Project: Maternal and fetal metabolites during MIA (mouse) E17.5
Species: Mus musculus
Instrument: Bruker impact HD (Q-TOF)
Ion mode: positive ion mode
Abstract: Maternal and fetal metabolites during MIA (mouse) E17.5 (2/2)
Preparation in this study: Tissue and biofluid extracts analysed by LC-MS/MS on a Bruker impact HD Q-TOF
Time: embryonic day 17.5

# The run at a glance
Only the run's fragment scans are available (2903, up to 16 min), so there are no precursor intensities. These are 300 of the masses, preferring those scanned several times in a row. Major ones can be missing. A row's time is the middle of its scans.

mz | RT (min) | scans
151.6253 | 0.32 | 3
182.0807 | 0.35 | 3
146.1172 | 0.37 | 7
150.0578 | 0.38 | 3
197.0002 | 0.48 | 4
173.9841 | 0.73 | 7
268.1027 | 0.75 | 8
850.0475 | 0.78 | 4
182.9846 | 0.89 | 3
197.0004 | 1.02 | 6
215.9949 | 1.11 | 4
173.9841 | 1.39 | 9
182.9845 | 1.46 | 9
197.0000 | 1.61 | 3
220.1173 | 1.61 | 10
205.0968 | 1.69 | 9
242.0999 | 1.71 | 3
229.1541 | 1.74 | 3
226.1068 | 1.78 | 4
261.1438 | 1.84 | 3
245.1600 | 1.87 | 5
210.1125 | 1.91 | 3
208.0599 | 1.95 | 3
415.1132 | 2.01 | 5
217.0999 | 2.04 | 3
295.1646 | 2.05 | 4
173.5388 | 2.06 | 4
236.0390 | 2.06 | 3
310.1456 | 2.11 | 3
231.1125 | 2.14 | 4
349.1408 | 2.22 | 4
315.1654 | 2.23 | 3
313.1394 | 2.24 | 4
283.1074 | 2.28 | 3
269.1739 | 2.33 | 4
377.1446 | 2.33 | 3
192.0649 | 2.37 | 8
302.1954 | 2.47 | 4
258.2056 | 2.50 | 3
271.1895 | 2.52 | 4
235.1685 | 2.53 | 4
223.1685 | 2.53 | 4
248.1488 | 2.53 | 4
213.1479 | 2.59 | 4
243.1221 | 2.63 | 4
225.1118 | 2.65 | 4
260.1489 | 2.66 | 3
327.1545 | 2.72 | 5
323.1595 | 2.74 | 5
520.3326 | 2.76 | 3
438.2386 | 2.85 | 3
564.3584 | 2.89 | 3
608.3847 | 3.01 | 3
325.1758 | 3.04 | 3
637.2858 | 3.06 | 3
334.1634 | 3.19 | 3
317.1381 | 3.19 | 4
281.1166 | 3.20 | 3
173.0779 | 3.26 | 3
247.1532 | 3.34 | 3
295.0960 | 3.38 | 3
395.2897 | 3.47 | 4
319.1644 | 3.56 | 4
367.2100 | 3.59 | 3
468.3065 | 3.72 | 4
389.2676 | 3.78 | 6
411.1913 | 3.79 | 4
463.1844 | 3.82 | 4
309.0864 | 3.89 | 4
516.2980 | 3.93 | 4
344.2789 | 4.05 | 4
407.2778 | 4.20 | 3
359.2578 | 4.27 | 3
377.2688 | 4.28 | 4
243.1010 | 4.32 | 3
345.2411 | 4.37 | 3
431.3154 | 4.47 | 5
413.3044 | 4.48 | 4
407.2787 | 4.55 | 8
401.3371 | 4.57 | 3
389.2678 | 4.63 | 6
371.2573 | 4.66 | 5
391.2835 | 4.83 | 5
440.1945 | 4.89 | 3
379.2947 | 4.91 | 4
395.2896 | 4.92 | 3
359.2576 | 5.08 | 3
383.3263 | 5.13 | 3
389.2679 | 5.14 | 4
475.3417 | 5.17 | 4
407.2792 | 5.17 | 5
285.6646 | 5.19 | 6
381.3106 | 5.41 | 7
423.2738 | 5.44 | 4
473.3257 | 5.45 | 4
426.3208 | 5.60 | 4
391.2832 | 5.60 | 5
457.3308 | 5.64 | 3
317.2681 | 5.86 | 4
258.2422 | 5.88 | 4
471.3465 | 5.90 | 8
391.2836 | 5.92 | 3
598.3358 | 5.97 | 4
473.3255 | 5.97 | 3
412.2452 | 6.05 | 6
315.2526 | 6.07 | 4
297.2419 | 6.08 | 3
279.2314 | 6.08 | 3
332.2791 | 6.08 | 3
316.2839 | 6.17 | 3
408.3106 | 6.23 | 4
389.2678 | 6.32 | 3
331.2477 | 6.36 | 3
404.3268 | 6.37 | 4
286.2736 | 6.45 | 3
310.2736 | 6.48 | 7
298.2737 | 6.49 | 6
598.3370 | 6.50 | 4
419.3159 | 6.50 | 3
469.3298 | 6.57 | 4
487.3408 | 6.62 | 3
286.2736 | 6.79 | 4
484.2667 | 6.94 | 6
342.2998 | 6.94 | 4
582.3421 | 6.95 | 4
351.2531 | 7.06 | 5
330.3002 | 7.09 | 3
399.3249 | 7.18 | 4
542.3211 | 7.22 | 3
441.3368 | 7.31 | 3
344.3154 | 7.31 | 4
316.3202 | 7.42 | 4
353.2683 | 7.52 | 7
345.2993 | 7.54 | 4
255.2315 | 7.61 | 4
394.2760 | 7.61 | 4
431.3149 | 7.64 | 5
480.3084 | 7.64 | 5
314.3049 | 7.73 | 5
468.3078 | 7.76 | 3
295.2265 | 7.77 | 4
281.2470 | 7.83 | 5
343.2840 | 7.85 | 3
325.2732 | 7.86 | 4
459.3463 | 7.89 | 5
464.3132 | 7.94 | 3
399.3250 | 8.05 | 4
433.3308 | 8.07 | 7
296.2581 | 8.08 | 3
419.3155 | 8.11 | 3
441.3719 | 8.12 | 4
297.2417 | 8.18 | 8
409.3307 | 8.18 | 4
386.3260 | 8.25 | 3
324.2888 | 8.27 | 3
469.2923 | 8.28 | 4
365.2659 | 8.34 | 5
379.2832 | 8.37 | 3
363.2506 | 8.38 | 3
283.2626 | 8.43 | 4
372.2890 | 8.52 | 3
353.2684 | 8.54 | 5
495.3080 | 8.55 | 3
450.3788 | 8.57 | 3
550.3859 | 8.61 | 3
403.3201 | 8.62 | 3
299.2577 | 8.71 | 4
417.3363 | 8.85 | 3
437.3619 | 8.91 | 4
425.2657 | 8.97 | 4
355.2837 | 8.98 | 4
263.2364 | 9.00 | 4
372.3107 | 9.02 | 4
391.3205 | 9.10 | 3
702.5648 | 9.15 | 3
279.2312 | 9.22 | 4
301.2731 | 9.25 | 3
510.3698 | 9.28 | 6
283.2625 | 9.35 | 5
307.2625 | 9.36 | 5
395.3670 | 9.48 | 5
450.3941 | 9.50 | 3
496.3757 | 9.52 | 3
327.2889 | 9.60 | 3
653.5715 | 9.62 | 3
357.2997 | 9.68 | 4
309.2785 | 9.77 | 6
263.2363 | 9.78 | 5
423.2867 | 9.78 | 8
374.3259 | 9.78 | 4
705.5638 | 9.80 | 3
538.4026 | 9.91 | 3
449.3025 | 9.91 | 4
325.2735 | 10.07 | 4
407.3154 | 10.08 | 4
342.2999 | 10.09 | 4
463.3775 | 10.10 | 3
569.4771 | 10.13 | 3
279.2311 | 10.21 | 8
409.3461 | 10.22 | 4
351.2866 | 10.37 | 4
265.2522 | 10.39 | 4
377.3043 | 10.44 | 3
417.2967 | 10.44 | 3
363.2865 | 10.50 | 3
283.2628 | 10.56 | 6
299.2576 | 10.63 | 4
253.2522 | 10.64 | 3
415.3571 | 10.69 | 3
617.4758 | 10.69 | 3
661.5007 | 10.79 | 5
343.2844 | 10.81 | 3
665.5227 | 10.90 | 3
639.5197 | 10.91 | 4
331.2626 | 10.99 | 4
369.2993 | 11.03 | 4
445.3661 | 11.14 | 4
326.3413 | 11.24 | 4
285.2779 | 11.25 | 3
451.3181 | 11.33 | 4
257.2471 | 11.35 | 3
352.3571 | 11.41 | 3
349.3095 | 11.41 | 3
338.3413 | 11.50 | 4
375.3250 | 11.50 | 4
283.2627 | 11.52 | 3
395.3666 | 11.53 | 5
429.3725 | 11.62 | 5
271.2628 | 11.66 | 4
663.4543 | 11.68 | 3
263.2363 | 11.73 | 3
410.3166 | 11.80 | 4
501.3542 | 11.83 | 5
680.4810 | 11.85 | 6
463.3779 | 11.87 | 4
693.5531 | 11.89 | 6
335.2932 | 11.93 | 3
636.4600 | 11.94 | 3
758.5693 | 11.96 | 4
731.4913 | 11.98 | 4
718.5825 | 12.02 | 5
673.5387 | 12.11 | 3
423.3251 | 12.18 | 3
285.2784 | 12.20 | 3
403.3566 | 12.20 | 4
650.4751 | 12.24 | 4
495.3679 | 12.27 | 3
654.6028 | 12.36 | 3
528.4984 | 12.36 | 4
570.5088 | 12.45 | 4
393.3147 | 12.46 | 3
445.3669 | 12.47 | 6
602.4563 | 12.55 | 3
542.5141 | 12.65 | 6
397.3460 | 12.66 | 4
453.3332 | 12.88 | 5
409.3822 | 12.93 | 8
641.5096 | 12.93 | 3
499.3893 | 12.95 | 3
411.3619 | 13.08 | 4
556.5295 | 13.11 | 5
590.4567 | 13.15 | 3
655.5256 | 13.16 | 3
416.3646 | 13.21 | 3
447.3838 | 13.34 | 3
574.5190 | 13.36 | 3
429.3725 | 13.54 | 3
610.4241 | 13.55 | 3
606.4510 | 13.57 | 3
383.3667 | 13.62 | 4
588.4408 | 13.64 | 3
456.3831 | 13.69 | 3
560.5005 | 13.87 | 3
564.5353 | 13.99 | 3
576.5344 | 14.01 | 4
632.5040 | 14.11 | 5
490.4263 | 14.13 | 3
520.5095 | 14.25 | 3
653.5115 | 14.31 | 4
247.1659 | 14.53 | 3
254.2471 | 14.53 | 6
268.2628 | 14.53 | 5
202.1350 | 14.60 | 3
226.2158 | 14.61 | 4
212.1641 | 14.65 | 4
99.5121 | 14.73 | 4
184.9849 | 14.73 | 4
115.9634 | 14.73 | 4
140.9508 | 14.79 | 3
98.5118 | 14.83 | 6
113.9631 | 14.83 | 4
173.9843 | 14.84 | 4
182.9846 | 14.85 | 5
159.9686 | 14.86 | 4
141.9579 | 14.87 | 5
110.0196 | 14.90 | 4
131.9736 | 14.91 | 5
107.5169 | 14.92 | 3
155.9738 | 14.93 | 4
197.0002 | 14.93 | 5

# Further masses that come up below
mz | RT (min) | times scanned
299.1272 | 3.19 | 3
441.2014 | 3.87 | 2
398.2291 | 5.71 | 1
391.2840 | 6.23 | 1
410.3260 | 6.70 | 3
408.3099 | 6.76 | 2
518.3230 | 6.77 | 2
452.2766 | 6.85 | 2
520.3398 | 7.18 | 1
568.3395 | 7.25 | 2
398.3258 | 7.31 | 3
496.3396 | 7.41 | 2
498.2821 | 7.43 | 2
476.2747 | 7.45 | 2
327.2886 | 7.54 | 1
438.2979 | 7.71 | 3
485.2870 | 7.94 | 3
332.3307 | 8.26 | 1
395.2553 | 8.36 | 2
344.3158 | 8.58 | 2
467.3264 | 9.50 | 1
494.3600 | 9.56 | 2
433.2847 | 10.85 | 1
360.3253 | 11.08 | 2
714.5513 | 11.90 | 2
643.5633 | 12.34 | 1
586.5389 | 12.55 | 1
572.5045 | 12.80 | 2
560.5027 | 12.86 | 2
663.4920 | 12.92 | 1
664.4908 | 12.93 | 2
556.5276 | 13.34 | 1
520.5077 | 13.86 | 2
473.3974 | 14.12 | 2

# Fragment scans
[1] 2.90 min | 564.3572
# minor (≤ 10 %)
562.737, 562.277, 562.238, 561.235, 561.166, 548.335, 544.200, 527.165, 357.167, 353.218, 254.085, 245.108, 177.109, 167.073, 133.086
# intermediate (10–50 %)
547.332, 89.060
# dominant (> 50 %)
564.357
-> [M+NH4]+ of C24H50O13, probably dodecaethylene glycol, OCCOCCOCCOCCOCCOCCOCCOCCOCCOCCOCCOCCO. Estimated probability 0.82.
Candidates for C24H50O13 [M+NH4]+, with the chance of each: dodecaethylene glycol, OCCOCCOCCOCCOCCOCCOCCOCCOCCOCCOCCOCCO: 82%; none of these: 18%

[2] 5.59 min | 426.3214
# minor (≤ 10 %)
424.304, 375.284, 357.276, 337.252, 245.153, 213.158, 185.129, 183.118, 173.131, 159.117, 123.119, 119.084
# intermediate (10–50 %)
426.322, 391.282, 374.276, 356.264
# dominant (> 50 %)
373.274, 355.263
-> Tentative: cholic acid (C24H40O5, [M+NH4]+), C12(C)C(O)CC3C(C(O)CC4CC(O)CCC43C)C1CCC2C(C)CCC(=O)O, or a close isomer. Class: Lipids and lipid-like molecules / Steroids and steroid derivatives.

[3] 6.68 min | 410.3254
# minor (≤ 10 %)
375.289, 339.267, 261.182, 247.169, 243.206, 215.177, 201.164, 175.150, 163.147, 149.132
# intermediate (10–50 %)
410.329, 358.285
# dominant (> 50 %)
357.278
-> [M+NH4]+ of C24H40O4: ChenoDeoxyCholic acid, CC(CCC(=O)O)C1CCC2C3C(O)CC4CC(O)CCC4(C)C3CCC12C, or an isomer much like it. Estimated probability 0.92.

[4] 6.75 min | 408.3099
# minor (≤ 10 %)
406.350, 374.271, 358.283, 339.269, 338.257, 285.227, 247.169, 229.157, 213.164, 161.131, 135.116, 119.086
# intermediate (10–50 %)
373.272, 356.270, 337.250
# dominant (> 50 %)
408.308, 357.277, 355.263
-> Assigned product ions: 373.272 C24H37O3+, 355.263 C24H35O2+, 337.250 C24H33O+, 247.169 C16H23O2+. Tentatively 7alpha-hydroxy-3-oxo-5beta-cholan-24-oate, CC(CCC(=O)O)C1CCC2C3C(O)CC4CC(=O)CCC4(C)C3CCC12C or a related isomer (C24H38O4, [M+NH4]+). Estimated probability 0.66. Likely class: Steroids and steroid derivatives.
Candidates for C24H38O4 [M+NH4]+, with the chance of each: 7alpha-hydroxy-3-oxo-5beta-cholan-24-oate, CC(CCC(=O)O)C1CCC2C3C(O)CC4CC(=O)CCC4(C)C3CCC12C: 40%; 12alpha-hydroxy-3-oxo-5beta-cholan-24-oate, CC(CCC(=O)O)C1CCC2C3CCC4CC(=O)CCC4(C)C3CC(O)C12C: 24%; 3beta-Hydroxy-11-oxo-5beta-cholan-24-oic Acid, CC(CCC(=O)O)C1CCC2C3CCC4CC(O)CCC4(C)C3C(=O)CC12C: 6%; CC(CCC(=O)O)C1CCC2C3CC(=O)C4CC(O)CCC4(C)C3CCC12C: 5%; none of these: 25%

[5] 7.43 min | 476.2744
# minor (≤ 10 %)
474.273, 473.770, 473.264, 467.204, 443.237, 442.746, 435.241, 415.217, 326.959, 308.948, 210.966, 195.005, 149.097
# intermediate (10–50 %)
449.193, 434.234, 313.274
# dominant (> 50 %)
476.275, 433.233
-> Probably LPE 16:0, C21H44NO7P, as [M+Na]+. Estimated probability 0.88.

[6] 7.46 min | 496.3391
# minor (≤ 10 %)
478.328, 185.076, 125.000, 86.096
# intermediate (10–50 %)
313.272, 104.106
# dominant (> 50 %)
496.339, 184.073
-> Level 3: LPC 16:0 | C24H50NO7P | [M+H]+. The spectrum gives chain length, not branching or attachment site.

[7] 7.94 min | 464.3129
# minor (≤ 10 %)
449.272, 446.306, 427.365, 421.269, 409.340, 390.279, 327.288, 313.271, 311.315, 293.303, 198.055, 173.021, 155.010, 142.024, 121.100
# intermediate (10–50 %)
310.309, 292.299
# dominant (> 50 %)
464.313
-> Assigned ions: 310.309 C20H40NO+, 292.299 C20H38N+, 173.021 C3H10O6P+, 155.010 C3H8O5P+. Tentative: LPE O-18:2 (C23H46NO6P, [M+H]+).

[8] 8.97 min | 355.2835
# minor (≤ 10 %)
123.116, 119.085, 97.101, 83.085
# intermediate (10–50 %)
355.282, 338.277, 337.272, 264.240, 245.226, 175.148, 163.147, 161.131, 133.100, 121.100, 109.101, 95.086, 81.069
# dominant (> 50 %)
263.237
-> The precursor loses H2O (water) to 337.272. [M+H]+ of MG 18:2, C21H38O4; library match, given at the level the spectrum supports.

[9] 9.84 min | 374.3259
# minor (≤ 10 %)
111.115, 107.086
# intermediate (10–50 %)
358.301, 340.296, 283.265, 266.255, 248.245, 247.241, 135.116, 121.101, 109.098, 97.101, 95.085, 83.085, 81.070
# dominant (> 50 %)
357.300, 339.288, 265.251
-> Fragments: 357.300 C21H41O4+, 339.288 C21H39O3+, 265.251 C18H33O+, 247.241 C18H31+. [M+NH4]+ of MG 18:1, C21H40O4. Estimated probability 0.92.

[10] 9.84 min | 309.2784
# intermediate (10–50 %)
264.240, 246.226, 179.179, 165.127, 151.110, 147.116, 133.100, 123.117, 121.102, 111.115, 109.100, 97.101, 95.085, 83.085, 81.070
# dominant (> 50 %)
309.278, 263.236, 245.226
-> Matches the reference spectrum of FA 18:2 ethyl ester: C20H36O2, ion [M+H]+. Double-bond position and branching are not determined.

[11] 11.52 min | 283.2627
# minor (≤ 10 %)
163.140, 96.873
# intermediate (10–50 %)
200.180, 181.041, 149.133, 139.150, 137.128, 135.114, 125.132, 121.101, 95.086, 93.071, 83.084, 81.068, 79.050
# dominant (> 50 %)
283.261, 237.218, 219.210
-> Assigned ions: 219.210 C16H27+, 95.086 C7H11+. A weak lead: FA 16:1 ethyl ester, C18H34O2, [M+H]+.

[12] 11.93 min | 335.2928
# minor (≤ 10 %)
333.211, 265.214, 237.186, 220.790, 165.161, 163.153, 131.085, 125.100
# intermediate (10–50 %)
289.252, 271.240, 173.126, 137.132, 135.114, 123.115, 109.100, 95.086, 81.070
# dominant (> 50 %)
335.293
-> Fragments: 289.252 C20H33O+, 271.240 C20H31+, 137.132 C10H17+, 123.115 C9H15+, 95.086 C7H11+, 81.070 C6H9+. A weak lead: FA 20:3 ethyl ester, C22H38O2, [M+H]+. Estimated probability 0.58.

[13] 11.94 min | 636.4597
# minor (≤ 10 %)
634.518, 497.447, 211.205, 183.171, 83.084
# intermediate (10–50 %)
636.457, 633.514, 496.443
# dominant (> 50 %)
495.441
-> Peaks explained: 495.441 C31H59O4+, 83.084 C6H11+. PE 28:0, C33H66NO8P, [M+H]+; phosphatidylethanolamine by its class-specific fragments.

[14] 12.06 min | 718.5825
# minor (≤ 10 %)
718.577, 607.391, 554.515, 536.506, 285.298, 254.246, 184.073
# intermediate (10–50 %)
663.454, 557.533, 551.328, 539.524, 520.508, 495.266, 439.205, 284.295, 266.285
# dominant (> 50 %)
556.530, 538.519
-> [M+H]+ of HexCer 34:0;O3, C40H79NO9. Estimated probability 0.91.

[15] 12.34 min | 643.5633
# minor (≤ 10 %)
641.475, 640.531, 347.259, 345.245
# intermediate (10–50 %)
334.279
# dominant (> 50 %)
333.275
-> [2M+Na]+ of FA 18:1 ethyl ester, C20H38O2. This ion alone may not settle the call. Estimated probability 0.93.

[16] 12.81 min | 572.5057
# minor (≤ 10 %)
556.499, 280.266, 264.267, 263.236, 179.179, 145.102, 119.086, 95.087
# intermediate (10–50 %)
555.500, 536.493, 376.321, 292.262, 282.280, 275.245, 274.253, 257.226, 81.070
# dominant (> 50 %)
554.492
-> A weak lead: Cer 37:5;O2, C37H65NO3, [M+H]+. Estimated probability 0.53.

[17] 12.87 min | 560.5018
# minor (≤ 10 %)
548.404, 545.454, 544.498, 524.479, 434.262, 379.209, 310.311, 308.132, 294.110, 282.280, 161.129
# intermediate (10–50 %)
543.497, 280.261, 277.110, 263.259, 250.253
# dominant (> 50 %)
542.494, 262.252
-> A weak lead: Cer 36:4;O2, C36H65NO3, [M+H]+. Estimated probability 0.59.

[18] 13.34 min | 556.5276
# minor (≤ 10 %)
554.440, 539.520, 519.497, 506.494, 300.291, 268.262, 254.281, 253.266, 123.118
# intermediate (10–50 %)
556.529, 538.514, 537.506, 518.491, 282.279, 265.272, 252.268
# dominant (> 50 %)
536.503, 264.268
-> Probably Cer 34:0;O3, C34H69NO4, as [M+H]+. Estimated probability 0.71.

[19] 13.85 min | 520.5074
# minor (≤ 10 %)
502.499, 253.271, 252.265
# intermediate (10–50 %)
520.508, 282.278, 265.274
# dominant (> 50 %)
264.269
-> Fragments are those of a ceramide. Mass fits Cer 18:1;O2/16:0, C34H67NO3, as [M+H-H2O]+.

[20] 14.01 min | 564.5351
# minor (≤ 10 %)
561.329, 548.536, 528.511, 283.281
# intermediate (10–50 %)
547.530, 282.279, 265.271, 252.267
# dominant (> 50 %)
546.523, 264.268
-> Level 3: Cer 18:1;O2/18:1 | C36H69NO3 | [M+H]+.

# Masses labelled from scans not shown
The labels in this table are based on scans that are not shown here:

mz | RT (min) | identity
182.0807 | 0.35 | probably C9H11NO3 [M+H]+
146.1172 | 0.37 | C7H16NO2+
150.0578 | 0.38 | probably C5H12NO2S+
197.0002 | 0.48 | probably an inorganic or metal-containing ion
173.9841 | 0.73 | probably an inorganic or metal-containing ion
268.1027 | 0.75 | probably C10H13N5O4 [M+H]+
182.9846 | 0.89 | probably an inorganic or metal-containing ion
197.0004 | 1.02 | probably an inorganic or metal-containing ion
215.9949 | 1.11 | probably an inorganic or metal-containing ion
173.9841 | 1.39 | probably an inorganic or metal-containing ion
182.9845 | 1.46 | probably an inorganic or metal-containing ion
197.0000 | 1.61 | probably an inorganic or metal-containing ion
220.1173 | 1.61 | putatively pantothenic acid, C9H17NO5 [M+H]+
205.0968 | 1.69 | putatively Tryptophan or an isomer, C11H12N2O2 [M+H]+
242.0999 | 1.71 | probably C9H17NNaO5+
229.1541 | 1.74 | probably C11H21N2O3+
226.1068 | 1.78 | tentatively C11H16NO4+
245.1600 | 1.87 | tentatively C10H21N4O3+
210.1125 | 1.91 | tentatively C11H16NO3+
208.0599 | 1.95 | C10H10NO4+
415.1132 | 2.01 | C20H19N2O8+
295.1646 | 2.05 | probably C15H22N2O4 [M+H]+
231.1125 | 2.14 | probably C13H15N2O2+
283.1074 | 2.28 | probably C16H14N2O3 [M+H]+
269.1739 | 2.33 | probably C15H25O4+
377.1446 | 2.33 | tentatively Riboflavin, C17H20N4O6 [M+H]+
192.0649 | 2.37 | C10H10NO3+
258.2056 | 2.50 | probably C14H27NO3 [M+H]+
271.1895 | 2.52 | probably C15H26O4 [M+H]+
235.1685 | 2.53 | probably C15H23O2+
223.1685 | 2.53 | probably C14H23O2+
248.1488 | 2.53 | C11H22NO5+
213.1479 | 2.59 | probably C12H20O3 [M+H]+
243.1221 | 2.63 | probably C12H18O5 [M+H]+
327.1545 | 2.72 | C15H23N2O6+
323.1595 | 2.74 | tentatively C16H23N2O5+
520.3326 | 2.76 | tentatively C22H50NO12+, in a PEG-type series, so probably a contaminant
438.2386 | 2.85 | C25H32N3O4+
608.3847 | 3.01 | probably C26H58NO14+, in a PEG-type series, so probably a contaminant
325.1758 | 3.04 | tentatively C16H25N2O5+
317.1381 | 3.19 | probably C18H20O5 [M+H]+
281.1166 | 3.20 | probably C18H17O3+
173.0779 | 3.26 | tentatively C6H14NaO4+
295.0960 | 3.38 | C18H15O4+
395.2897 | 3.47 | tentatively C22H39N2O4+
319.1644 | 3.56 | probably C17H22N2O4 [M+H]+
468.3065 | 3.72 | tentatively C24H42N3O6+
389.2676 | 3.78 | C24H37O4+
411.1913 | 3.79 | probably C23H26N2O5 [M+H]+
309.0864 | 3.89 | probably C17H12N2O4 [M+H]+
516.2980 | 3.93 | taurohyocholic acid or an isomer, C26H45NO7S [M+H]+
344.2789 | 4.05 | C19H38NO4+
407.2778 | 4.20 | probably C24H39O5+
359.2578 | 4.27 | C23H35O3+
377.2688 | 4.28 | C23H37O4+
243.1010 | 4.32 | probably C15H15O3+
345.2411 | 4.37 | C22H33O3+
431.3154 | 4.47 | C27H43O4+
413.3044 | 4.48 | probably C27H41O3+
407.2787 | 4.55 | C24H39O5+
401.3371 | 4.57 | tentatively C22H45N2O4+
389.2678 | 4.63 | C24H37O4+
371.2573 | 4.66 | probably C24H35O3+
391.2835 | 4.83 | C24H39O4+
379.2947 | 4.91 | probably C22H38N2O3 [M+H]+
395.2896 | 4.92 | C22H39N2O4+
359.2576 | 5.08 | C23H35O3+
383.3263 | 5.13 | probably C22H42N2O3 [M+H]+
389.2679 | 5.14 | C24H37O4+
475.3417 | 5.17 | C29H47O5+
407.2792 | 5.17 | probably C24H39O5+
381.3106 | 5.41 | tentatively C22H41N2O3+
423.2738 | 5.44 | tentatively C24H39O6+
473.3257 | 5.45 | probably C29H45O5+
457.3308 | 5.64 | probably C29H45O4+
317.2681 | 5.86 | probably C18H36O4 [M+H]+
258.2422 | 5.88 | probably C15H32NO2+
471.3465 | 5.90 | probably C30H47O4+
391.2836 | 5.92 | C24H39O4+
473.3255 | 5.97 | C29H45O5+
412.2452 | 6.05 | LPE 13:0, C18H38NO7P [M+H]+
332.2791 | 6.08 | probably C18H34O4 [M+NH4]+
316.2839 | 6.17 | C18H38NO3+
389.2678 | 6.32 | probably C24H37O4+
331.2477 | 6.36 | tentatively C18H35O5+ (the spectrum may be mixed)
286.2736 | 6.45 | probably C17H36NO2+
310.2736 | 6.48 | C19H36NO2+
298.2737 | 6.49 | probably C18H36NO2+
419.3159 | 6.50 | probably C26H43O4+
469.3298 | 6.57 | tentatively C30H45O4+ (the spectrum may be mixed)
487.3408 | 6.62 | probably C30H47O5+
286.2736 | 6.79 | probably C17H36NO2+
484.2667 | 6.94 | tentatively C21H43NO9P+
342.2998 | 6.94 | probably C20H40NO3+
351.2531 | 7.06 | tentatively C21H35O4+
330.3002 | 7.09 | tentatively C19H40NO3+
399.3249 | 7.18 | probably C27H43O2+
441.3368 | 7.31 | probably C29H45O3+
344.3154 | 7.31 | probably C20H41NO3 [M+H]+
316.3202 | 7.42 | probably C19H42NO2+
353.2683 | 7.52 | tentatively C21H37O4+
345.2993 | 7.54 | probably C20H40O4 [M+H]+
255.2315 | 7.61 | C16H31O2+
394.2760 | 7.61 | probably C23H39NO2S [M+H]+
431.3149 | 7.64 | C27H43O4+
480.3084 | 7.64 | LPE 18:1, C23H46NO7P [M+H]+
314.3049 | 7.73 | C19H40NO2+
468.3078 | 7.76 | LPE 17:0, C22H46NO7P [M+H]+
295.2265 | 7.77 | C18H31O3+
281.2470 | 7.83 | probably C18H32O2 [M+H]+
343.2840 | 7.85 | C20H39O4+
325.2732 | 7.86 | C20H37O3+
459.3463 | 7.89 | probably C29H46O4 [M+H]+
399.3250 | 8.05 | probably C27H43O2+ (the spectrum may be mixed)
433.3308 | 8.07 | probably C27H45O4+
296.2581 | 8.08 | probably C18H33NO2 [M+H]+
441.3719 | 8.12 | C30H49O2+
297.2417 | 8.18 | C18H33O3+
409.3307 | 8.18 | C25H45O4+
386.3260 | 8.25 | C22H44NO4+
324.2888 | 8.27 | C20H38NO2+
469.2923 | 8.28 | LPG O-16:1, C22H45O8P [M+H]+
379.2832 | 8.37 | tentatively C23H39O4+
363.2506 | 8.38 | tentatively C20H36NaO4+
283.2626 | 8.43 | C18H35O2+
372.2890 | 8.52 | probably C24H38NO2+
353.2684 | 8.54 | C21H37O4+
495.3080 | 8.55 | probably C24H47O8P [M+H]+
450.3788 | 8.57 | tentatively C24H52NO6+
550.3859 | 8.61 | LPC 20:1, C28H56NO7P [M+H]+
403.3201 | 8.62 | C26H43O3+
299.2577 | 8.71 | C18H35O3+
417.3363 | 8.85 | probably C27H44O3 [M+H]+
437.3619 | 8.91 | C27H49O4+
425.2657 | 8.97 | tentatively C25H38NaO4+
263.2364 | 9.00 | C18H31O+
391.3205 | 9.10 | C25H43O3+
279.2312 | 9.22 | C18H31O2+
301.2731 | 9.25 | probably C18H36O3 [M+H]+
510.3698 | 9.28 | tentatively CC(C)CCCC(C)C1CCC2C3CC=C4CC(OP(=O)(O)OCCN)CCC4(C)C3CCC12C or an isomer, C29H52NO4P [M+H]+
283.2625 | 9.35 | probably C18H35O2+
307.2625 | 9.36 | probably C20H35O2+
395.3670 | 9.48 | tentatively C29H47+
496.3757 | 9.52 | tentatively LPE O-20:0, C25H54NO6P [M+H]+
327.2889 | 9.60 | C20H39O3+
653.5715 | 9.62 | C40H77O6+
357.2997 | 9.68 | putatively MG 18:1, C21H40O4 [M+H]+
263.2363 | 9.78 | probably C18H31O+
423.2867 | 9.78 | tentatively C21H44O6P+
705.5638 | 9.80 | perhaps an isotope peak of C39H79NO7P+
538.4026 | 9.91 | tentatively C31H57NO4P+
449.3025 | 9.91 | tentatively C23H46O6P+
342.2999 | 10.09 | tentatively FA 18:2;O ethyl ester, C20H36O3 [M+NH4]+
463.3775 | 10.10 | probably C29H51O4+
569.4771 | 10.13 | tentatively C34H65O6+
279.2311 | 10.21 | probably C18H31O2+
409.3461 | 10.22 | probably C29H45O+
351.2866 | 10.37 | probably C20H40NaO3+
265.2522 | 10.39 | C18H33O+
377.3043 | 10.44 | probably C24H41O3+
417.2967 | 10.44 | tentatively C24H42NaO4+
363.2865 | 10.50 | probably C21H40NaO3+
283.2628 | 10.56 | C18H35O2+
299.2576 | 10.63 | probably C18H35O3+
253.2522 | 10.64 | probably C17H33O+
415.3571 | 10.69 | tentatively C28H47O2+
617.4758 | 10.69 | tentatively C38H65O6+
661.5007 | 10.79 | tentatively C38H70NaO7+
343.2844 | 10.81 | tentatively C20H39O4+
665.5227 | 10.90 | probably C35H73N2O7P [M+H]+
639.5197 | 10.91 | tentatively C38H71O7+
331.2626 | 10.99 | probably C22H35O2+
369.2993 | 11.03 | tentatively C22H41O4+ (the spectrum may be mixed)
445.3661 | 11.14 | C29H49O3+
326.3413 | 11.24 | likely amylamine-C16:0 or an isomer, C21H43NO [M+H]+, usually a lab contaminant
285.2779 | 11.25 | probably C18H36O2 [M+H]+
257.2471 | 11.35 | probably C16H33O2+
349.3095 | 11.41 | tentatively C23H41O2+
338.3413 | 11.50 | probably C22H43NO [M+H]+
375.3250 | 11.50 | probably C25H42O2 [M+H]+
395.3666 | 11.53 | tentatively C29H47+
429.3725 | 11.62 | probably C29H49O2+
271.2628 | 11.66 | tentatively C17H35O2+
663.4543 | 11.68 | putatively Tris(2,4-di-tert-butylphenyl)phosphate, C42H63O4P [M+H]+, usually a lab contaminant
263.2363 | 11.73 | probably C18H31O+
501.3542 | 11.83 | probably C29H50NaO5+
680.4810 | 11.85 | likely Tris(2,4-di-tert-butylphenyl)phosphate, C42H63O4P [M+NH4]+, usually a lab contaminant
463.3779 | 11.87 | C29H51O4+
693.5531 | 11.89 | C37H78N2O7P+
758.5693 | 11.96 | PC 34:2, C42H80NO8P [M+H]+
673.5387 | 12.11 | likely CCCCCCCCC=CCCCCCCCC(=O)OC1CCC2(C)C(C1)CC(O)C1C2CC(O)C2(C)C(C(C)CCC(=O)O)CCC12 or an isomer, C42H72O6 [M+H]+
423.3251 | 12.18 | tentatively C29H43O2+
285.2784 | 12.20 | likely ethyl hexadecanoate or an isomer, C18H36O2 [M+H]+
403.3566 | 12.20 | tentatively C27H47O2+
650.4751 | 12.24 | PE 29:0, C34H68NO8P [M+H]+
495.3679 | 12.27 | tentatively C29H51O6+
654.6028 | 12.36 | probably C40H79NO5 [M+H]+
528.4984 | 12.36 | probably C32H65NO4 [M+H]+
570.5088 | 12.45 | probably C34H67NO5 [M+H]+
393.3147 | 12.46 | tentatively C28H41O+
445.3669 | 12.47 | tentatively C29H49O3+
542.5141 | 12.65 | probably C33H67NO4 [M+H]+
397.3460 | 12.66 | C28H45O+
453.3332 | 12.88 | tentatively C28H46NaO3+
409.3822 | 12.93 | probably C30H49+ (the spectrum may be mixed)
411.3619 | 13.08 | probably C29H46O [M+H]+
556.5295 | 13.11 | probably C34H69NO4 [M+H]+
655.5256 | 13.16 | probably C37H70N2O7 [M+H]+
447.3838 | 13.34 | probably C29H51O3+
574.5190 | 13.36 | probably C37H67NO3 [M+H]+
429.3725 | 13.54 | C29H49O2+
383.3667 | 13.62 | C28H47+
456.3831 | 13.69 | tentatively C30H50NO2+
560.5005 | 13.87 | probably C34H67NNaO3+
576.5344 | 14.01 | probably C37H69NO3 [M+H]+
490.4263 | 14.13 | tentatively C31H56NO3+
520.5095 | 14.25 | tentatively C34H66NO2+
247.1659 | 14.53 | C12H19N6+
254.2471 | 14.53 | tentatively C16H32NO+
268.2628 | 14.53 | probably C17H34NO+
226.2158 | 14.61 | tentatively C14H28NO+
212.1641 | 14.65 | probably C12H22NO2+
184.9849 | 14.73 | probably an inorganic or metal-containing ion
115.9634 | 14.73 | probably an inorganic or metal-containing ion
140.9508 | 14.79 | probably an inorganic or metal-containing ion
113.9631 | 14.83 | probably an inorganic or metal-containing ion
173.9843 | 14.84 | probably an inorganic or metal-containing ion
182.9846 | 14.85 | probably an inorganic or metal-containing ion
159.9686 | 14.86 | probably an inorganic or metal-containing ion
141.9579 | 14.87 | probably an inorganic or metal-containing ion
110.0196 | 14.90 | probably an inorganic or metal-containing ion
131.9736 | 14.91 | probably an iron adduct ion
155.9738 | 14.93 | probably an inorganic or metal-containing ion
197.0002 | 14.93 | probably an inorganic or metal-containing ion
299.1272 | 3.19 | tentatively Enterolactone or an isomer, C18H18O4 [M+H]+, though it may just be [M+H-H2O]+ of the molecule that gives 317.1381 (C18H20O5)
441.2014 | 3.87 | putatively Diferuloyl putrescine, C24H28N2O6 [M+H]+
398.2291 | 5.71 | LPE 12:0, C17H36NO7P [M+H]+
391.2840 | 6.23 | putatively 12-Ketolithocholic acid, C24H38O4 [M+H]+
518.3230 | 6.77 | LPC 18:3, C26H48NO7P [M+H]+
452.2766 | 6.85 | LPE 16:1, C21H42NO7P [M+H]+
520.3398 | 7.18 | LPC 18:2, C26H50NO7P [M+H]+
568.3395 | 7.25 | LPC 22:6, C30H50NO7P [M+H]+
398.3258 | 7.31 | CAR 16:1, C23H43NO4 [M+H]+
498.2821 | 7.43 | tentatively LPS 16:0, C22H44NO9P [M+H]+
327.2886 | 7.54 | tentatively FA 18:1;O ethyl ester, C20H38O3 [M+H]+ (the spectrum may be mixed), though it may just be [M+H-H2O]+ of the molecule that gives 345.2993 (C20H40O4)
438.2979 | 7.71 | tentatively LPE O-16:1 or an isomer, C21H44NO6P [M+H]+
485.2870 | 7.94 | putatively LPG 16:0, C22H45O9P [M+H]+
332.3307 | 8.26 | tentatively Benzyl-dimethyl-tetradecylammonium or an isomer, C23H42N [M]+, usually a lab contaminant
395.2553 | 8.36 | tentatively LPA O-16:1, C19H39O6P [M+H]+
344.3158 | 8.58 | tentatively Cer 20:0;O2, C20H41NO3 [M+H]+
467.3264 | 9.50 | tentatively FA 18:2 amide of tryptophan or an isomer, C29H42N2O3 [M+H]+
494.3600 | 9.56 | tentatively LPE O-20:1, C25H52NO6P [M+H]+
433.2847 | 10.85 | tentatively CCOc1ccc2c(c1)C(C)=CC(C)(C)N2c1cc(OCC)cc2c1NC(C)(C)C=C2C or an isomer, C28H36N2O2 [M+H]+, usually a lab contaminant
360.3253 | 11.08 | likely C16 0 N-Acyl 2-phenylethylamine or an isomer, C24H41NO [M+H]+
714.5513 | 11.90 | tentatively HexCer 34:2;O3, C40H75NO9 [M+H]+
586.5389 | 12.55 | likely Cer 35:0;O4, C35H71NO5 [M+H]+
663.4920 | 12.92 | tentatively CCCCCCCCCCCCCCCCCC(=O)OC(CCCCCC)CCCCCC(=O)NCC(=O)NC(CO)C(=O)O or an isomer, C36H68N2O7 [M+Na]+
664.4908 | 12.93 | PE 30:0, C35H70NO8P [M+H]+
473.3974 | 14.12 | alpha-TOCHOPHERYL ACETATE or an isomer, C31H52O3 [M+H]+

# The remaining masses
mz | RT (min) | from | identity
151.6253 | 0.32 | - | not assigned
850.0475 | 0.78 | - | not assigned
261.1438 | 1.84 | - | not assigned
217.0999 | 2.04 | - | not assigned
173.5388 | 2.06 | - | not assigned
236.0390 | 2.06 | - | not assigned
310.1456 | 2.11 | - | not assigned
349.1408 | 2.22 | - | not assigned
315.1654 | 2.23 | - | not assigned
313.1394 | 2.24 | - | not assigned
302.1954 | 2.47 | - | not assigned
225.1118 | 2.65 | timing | probably [M+H-H2O]+ of the molecule that gives 243.1221 (C12H18O5)
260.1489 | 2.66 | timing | probably [M+NH4]+ of the molecule that gives 243.1221 (C12H18O5)
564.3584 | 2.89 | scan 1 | likely dodecaethylene glycol, C24H50O13 [M+NH4]+, usually a lab contaminant
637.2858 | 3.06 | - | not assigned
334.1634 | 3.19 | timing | probably [M+NH4]+ of the molecule that gives 317.1381 (C18H20O5)
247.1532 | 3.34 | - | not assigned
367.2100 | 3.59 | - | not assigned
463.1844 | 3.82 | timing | probably [M+Na]+ of the molecule that gives 441.2014 (putatively Diferuloyl putrescine)
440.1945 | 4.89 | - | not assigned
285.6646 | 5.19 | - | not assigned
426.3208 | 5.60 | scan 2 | tentatively cholic acid or an isomer, C24H40O5 [M+NH4]+
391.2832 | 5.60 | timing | probably [M+H-H2O]+ of the molecule that gives 426.3208 (tentatively cholic acid or an isomer)
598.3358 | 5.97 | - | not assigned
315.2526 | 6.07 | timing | probably [M+H]+ of the molecule that gives 332.2791 (C18H34O4)
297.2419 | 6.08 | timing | probably [M+H-H2O]+ of the molecule that gives 332.2791 (C18H34O4)
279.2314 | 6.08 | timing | probably [M+H-2H2O]+ of the molecule that gives 332.2791 (C18H34O4)
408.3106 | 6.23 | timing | probably [M+NH4]+ of the molecule that gives 391.2840 (putatively 12-Ketolithocholic acid)
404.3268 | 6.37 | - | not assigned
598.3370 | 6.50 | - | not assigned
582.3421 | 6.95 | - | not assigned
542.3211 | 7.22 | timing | probably [M+Na]+ of the molecule that gives 520.3398 (LPC 18:2)
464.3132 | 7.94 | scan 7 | tentatively LPE O-18:2 or an isomer, C23H46NO6P [M+H]+
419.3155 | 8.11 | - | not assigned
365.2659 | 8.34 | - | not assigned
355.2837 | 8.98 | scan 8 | putatively MG 18:2, C21H38O4 [M+H]+
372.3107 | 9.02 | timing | probably [M+NH4]+ of the molecule that gives 355.2837 (putatively MG 18:2)
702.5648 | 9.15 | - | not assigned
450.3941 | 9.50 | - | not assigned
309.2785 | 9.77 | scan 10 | putatively FA 18:2 ethyl ester, C20H36O2 [M+H]+
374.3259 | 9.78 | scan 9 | MG 18:1, C21H40O4 [M+NH4]+
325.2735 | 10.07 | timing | probably [M+H]+ of the molecule that gives 342.2999 (tentatively FA 18:2;O ethyl ester)
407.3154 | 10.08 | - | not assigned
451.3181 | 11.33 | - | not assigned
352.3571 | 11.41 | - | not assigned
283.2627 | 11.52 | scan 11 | tentatively FA 16:1 ethyl ester, C18H34O2 [M+H]+
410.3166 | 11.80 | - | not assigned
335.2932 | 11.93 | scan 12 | tentatively FA 20:3 ethyl ester, C22H38O2 [M+H]+
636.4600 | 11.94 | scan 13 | PE 28:0, C33H66NO8P [M+H]+
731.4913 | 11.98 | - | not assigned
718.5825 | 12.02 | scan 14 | HexCer 34:0;O3, C40H79NO9 [M+H]+
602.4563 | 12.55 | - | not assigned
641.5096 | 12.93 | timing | probably [M+H]+ of the molecule that gives 663.4920 (C36H68N2O7)
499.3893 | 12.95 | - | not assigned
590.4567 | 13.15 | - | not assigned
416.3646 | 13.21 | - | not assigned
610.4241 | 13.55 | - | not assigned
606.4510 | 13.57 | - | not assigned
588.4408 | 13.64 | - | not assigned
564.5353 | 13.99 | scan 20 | Cer 18:1;O2/18:1, C36H69NO3 [M+H]+
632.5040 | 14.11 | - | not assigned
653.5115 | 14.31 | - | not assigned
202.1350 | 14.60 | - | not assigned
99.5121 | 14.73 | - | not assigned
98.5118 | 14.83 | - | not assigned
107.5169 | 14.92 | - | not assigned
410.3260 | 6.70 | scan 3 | ChenoDeoxyCholic acid or an isomer, C24H40O4 [M+NH4]+
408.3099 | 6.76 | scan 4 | tentatively 7alpha-hydroxy-3-oxo-5beta-cholan-24-oate or an isomer, C24H38O4 [M+NH4]+
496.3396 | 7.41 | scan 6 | LPC 16:0, C24H50NO7P [M+H]+
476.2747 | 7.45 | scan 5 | likely LPE 16:0, C21H44NO7P [M+Na]+
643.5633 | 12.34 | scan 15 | likely FA 18:1 ethyl ester, C20H38O2 [2M+Na]+
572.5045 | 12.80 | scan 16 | tentatively Cer 37:5;O2, C37H65NO3 [M+H]+
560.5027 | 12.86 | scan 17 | tentatively Cer 36:4;O2, C36H65NO3 [M+H]+
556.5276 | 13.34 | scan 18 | likely Cer 34:0;O3, C34H69NO4 [M+H]+
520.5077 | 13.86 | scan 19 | Cer 18:1;O2/16:0, C34H67NO3 [M+H-H2O]+

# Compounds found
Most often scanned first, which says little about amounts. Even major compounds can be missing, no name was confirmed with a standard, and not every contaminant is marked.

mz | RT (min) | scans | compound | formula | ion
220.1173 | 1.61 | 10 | putatively pantothenic acid | C9H17NO5 | [M+H]+
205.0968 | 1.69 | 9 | putatively Tryptophan or an isomer | C11H12N2O2 | [M+H]+
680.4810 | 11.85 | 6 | likely Tris(2,4-di-tert-butylphenyl)phosphate, usually a lab contaminant | C42H63O4P | [M+NH4]+
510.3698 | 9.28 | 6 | tentatively CC(C)CCCC(C)C1CCC2C3CC=C4CC(OP(=O)(O)OCCN)CCC4(C)C3CCC12C or an isomer | C29H52NO4P | [M+H]+
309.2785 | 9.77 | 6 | putatively FA 18:2 ethyl ester | C20H36O2 | [M+H]+
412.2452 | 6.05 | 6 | LPE 13:0 | C18H38NO7P | [M+H]+
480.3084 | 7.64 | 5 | LPE 18:1 | C23H46NO7P | [M+H]+
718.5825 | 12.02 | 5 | HexCer 34:0;O3 | C40H79NO9 | [M+H]+
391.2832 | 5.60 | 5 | tentatively cholic acid or an isomer | C24H40O5 | probably [M+H-H2O]+
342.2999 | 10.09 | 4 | tentatively FA 18:2;O ethyl ester | C20H36O3 | [M+NH4]+
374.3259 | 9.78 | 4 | MG 18:1 | C21H40O4 | [M+NH4]+
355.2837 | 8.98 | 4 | putatively MG 18:2 | C21H38O4 | [M+H]+
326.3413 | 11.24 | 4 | likely amylamine-C16:0 or an isomer, usually a lab contaminant | C21H43NO | [M+H]+
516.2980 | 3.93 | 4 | taurohyocholic acid or an isomer | C26H45NO7S | [M+H]+
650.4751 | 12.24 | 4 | PE 29:0 | C34H68NO8P | [M+H]+
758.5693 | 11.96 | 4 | PC 34:2 | C42H80NO8P | [M+H]+
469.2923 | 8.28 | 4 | LPG O-16:1 | C22H45O8P | [M+H]+
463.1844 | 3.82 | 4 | putatively Diferuloyl putrescine | C24H28N2O6 | probably [M+Na]+
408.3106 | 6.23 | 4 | putatively 12-Ketolithocholic acid | C24H38O4 | probably [M+NH4]+
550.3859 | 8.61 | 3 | LPC 20:1 | C28H56NO7P | [M+H]+
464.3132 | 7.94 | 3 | tentatively LPE O-18:2 or an isomer | C23H46NO6P | [M+H]+
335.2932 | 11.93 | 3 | tentatively FA 20:3 ethyl ester | C22H38O2 | [M+H]+
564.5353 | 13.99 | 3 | Cer 18:1;O2/18:1 | C36H69NO3 | [M+H]+
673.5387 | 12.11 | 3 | likely CCCCCCCCC=CCCCCCCCC(=O)OC1CCC2(C)C(C1)CC(O)C1C2CC(O)C2(C)C(C(C)CCC(=O)O)CCC12 or an isomer | C42H72O6 | [M+H]+
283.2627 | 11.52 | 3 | tentatively FA 16:1 ethyl ester | C18H34O2 | [M+H]+
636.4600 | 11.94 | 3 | PE 28:0 | C33H66NO8P | [M+H]+
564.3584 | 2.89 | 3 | likely dodecaethylene glycol, usually a lab contaminant | C24H50O13 | [M+NH4]+
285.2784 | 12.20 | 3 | likely ethyl hexadecanoate or an isomer | C18H36O2 | [M+H]+
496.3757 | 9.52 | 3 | tentatively LPE O-20:0 | C25H54NO6P | [M+H]+
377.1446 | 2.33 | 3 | tentatively Riboflavin | C17H20N4O6 | [M+H]+
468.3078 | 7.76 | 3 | LPE 17:0 | C22H46NO7P | [M+H]+
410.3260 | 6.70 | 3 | ChenoDeoxyCholic acid or an isomer | C24H40O4 | [M+NH4]+
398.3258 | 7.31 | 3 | CAR 16:1 | C23H43NO4 | [M+H]+
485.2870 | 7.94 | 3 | putatively LPG 16:0 | C22H45O9P | [M+H]+
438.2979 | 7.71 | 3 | tentatively LPE O-16:1 or an isomer | C21H44NO6P | [M+H]+
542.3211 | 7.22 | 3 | LPC 18:2 | C26H50NO7P | probably [M+Na]+
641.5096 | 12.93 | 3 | tentatively CCCCCCCCCCCCCCCCCC(=O)OC(CCCCCC)CCCCCC(=O)NCC(=O)NC(CO)C(=O)O or an isomer | C36H68N2O7 | probably [M+H]+
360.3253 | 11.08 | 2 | likely C16 0 N-Acyl 2-phenylethylamine or an isomer | C24H41NO | [M+H]+
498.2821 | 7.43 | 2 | tentatively LPS 16:0 | C22H44NO9P | [M+H]+
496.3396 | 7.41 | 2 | LPC 16:0 | C24H50NO7P | [M+H]+
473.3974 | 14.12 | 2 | alpha-TOCHOPHERYL ACETATE or an isomer | C31H52O3 | [M+H]+
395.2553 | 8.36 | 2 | tentatively LPA O-16:1 | C19H39O6P | [M+H]+
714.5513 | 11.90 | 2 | tentatively HexCer 34:2;O3 | C40H75NO9 | [M+H]+
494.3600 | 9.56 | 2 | tentatively LPE O-20:1 | C25H52NO6P | [M+H]+
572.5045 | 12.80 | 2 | tentatively Cer 37:5;O2 | C37H65NO3 | [M+H]+
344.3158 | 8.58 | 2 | tentatively Cer 20:0;O2 | C20H41NO3 | [M+H]+
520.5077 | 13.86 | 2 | Cer 18:1;O2/16:0 | C34H67NO3 | [M+H-H2O]+
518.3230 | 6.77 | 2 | LPC 18:3 | C26H48NO7P | [M+H]+
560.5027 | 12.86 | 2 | tentatively Cer 36:4;O2 | C36H65NO3 | [M+H]+
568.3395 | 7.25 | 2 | LPC 22:6 | C30H50NO7P | [M+H]+
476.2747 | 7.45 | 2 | likely LPE 16:0 | C21H44NO7P | [M+Na]+
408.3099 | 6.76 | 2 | tentatively 7alpha-hydroxy-3-oxo-5beta-cholan-24-oate or an isomer | C24H38O4 | [M+NH4]+
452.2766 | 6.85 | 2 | LPE 16:1 | C21H42NO7P | [M+H]+
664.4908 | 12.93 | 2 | PE 30:0 | C35H70NO8P | [M+H]+
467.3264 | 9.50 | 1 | tentatively FA 18:2 amide of tryptophan or an isomer | C29H42N2O3 | [M+H]+
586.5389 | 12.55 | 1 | likely Cer 35:0;O4 | C35H71NO5 | [M+H]+
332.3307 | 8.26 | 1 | tentatively Benzyl-dimethyl-tetradecylammonium or an isomer, usually a lab contaminant | C23H42N | [M]+
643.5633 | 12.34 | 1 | likely FA 18:1 ethyl ester | C20H38O2 | [2M+Na]+
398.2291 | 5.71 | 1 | LPE 12:0 | C17H36NO7P | [M+H]+
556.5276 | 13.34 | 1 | likely Cer 34:0;O3 | C34H69NO4 | [M+H]+
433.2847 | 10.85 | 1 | tentatively CCOc1ccc2c(c1)C(C)=CC(C)(C)N2c1cc(OCC)cc2c1NC(C)(C)C=C2C or an isomer, usually a lab contaminant | C28H36N2O2 | [M+H]+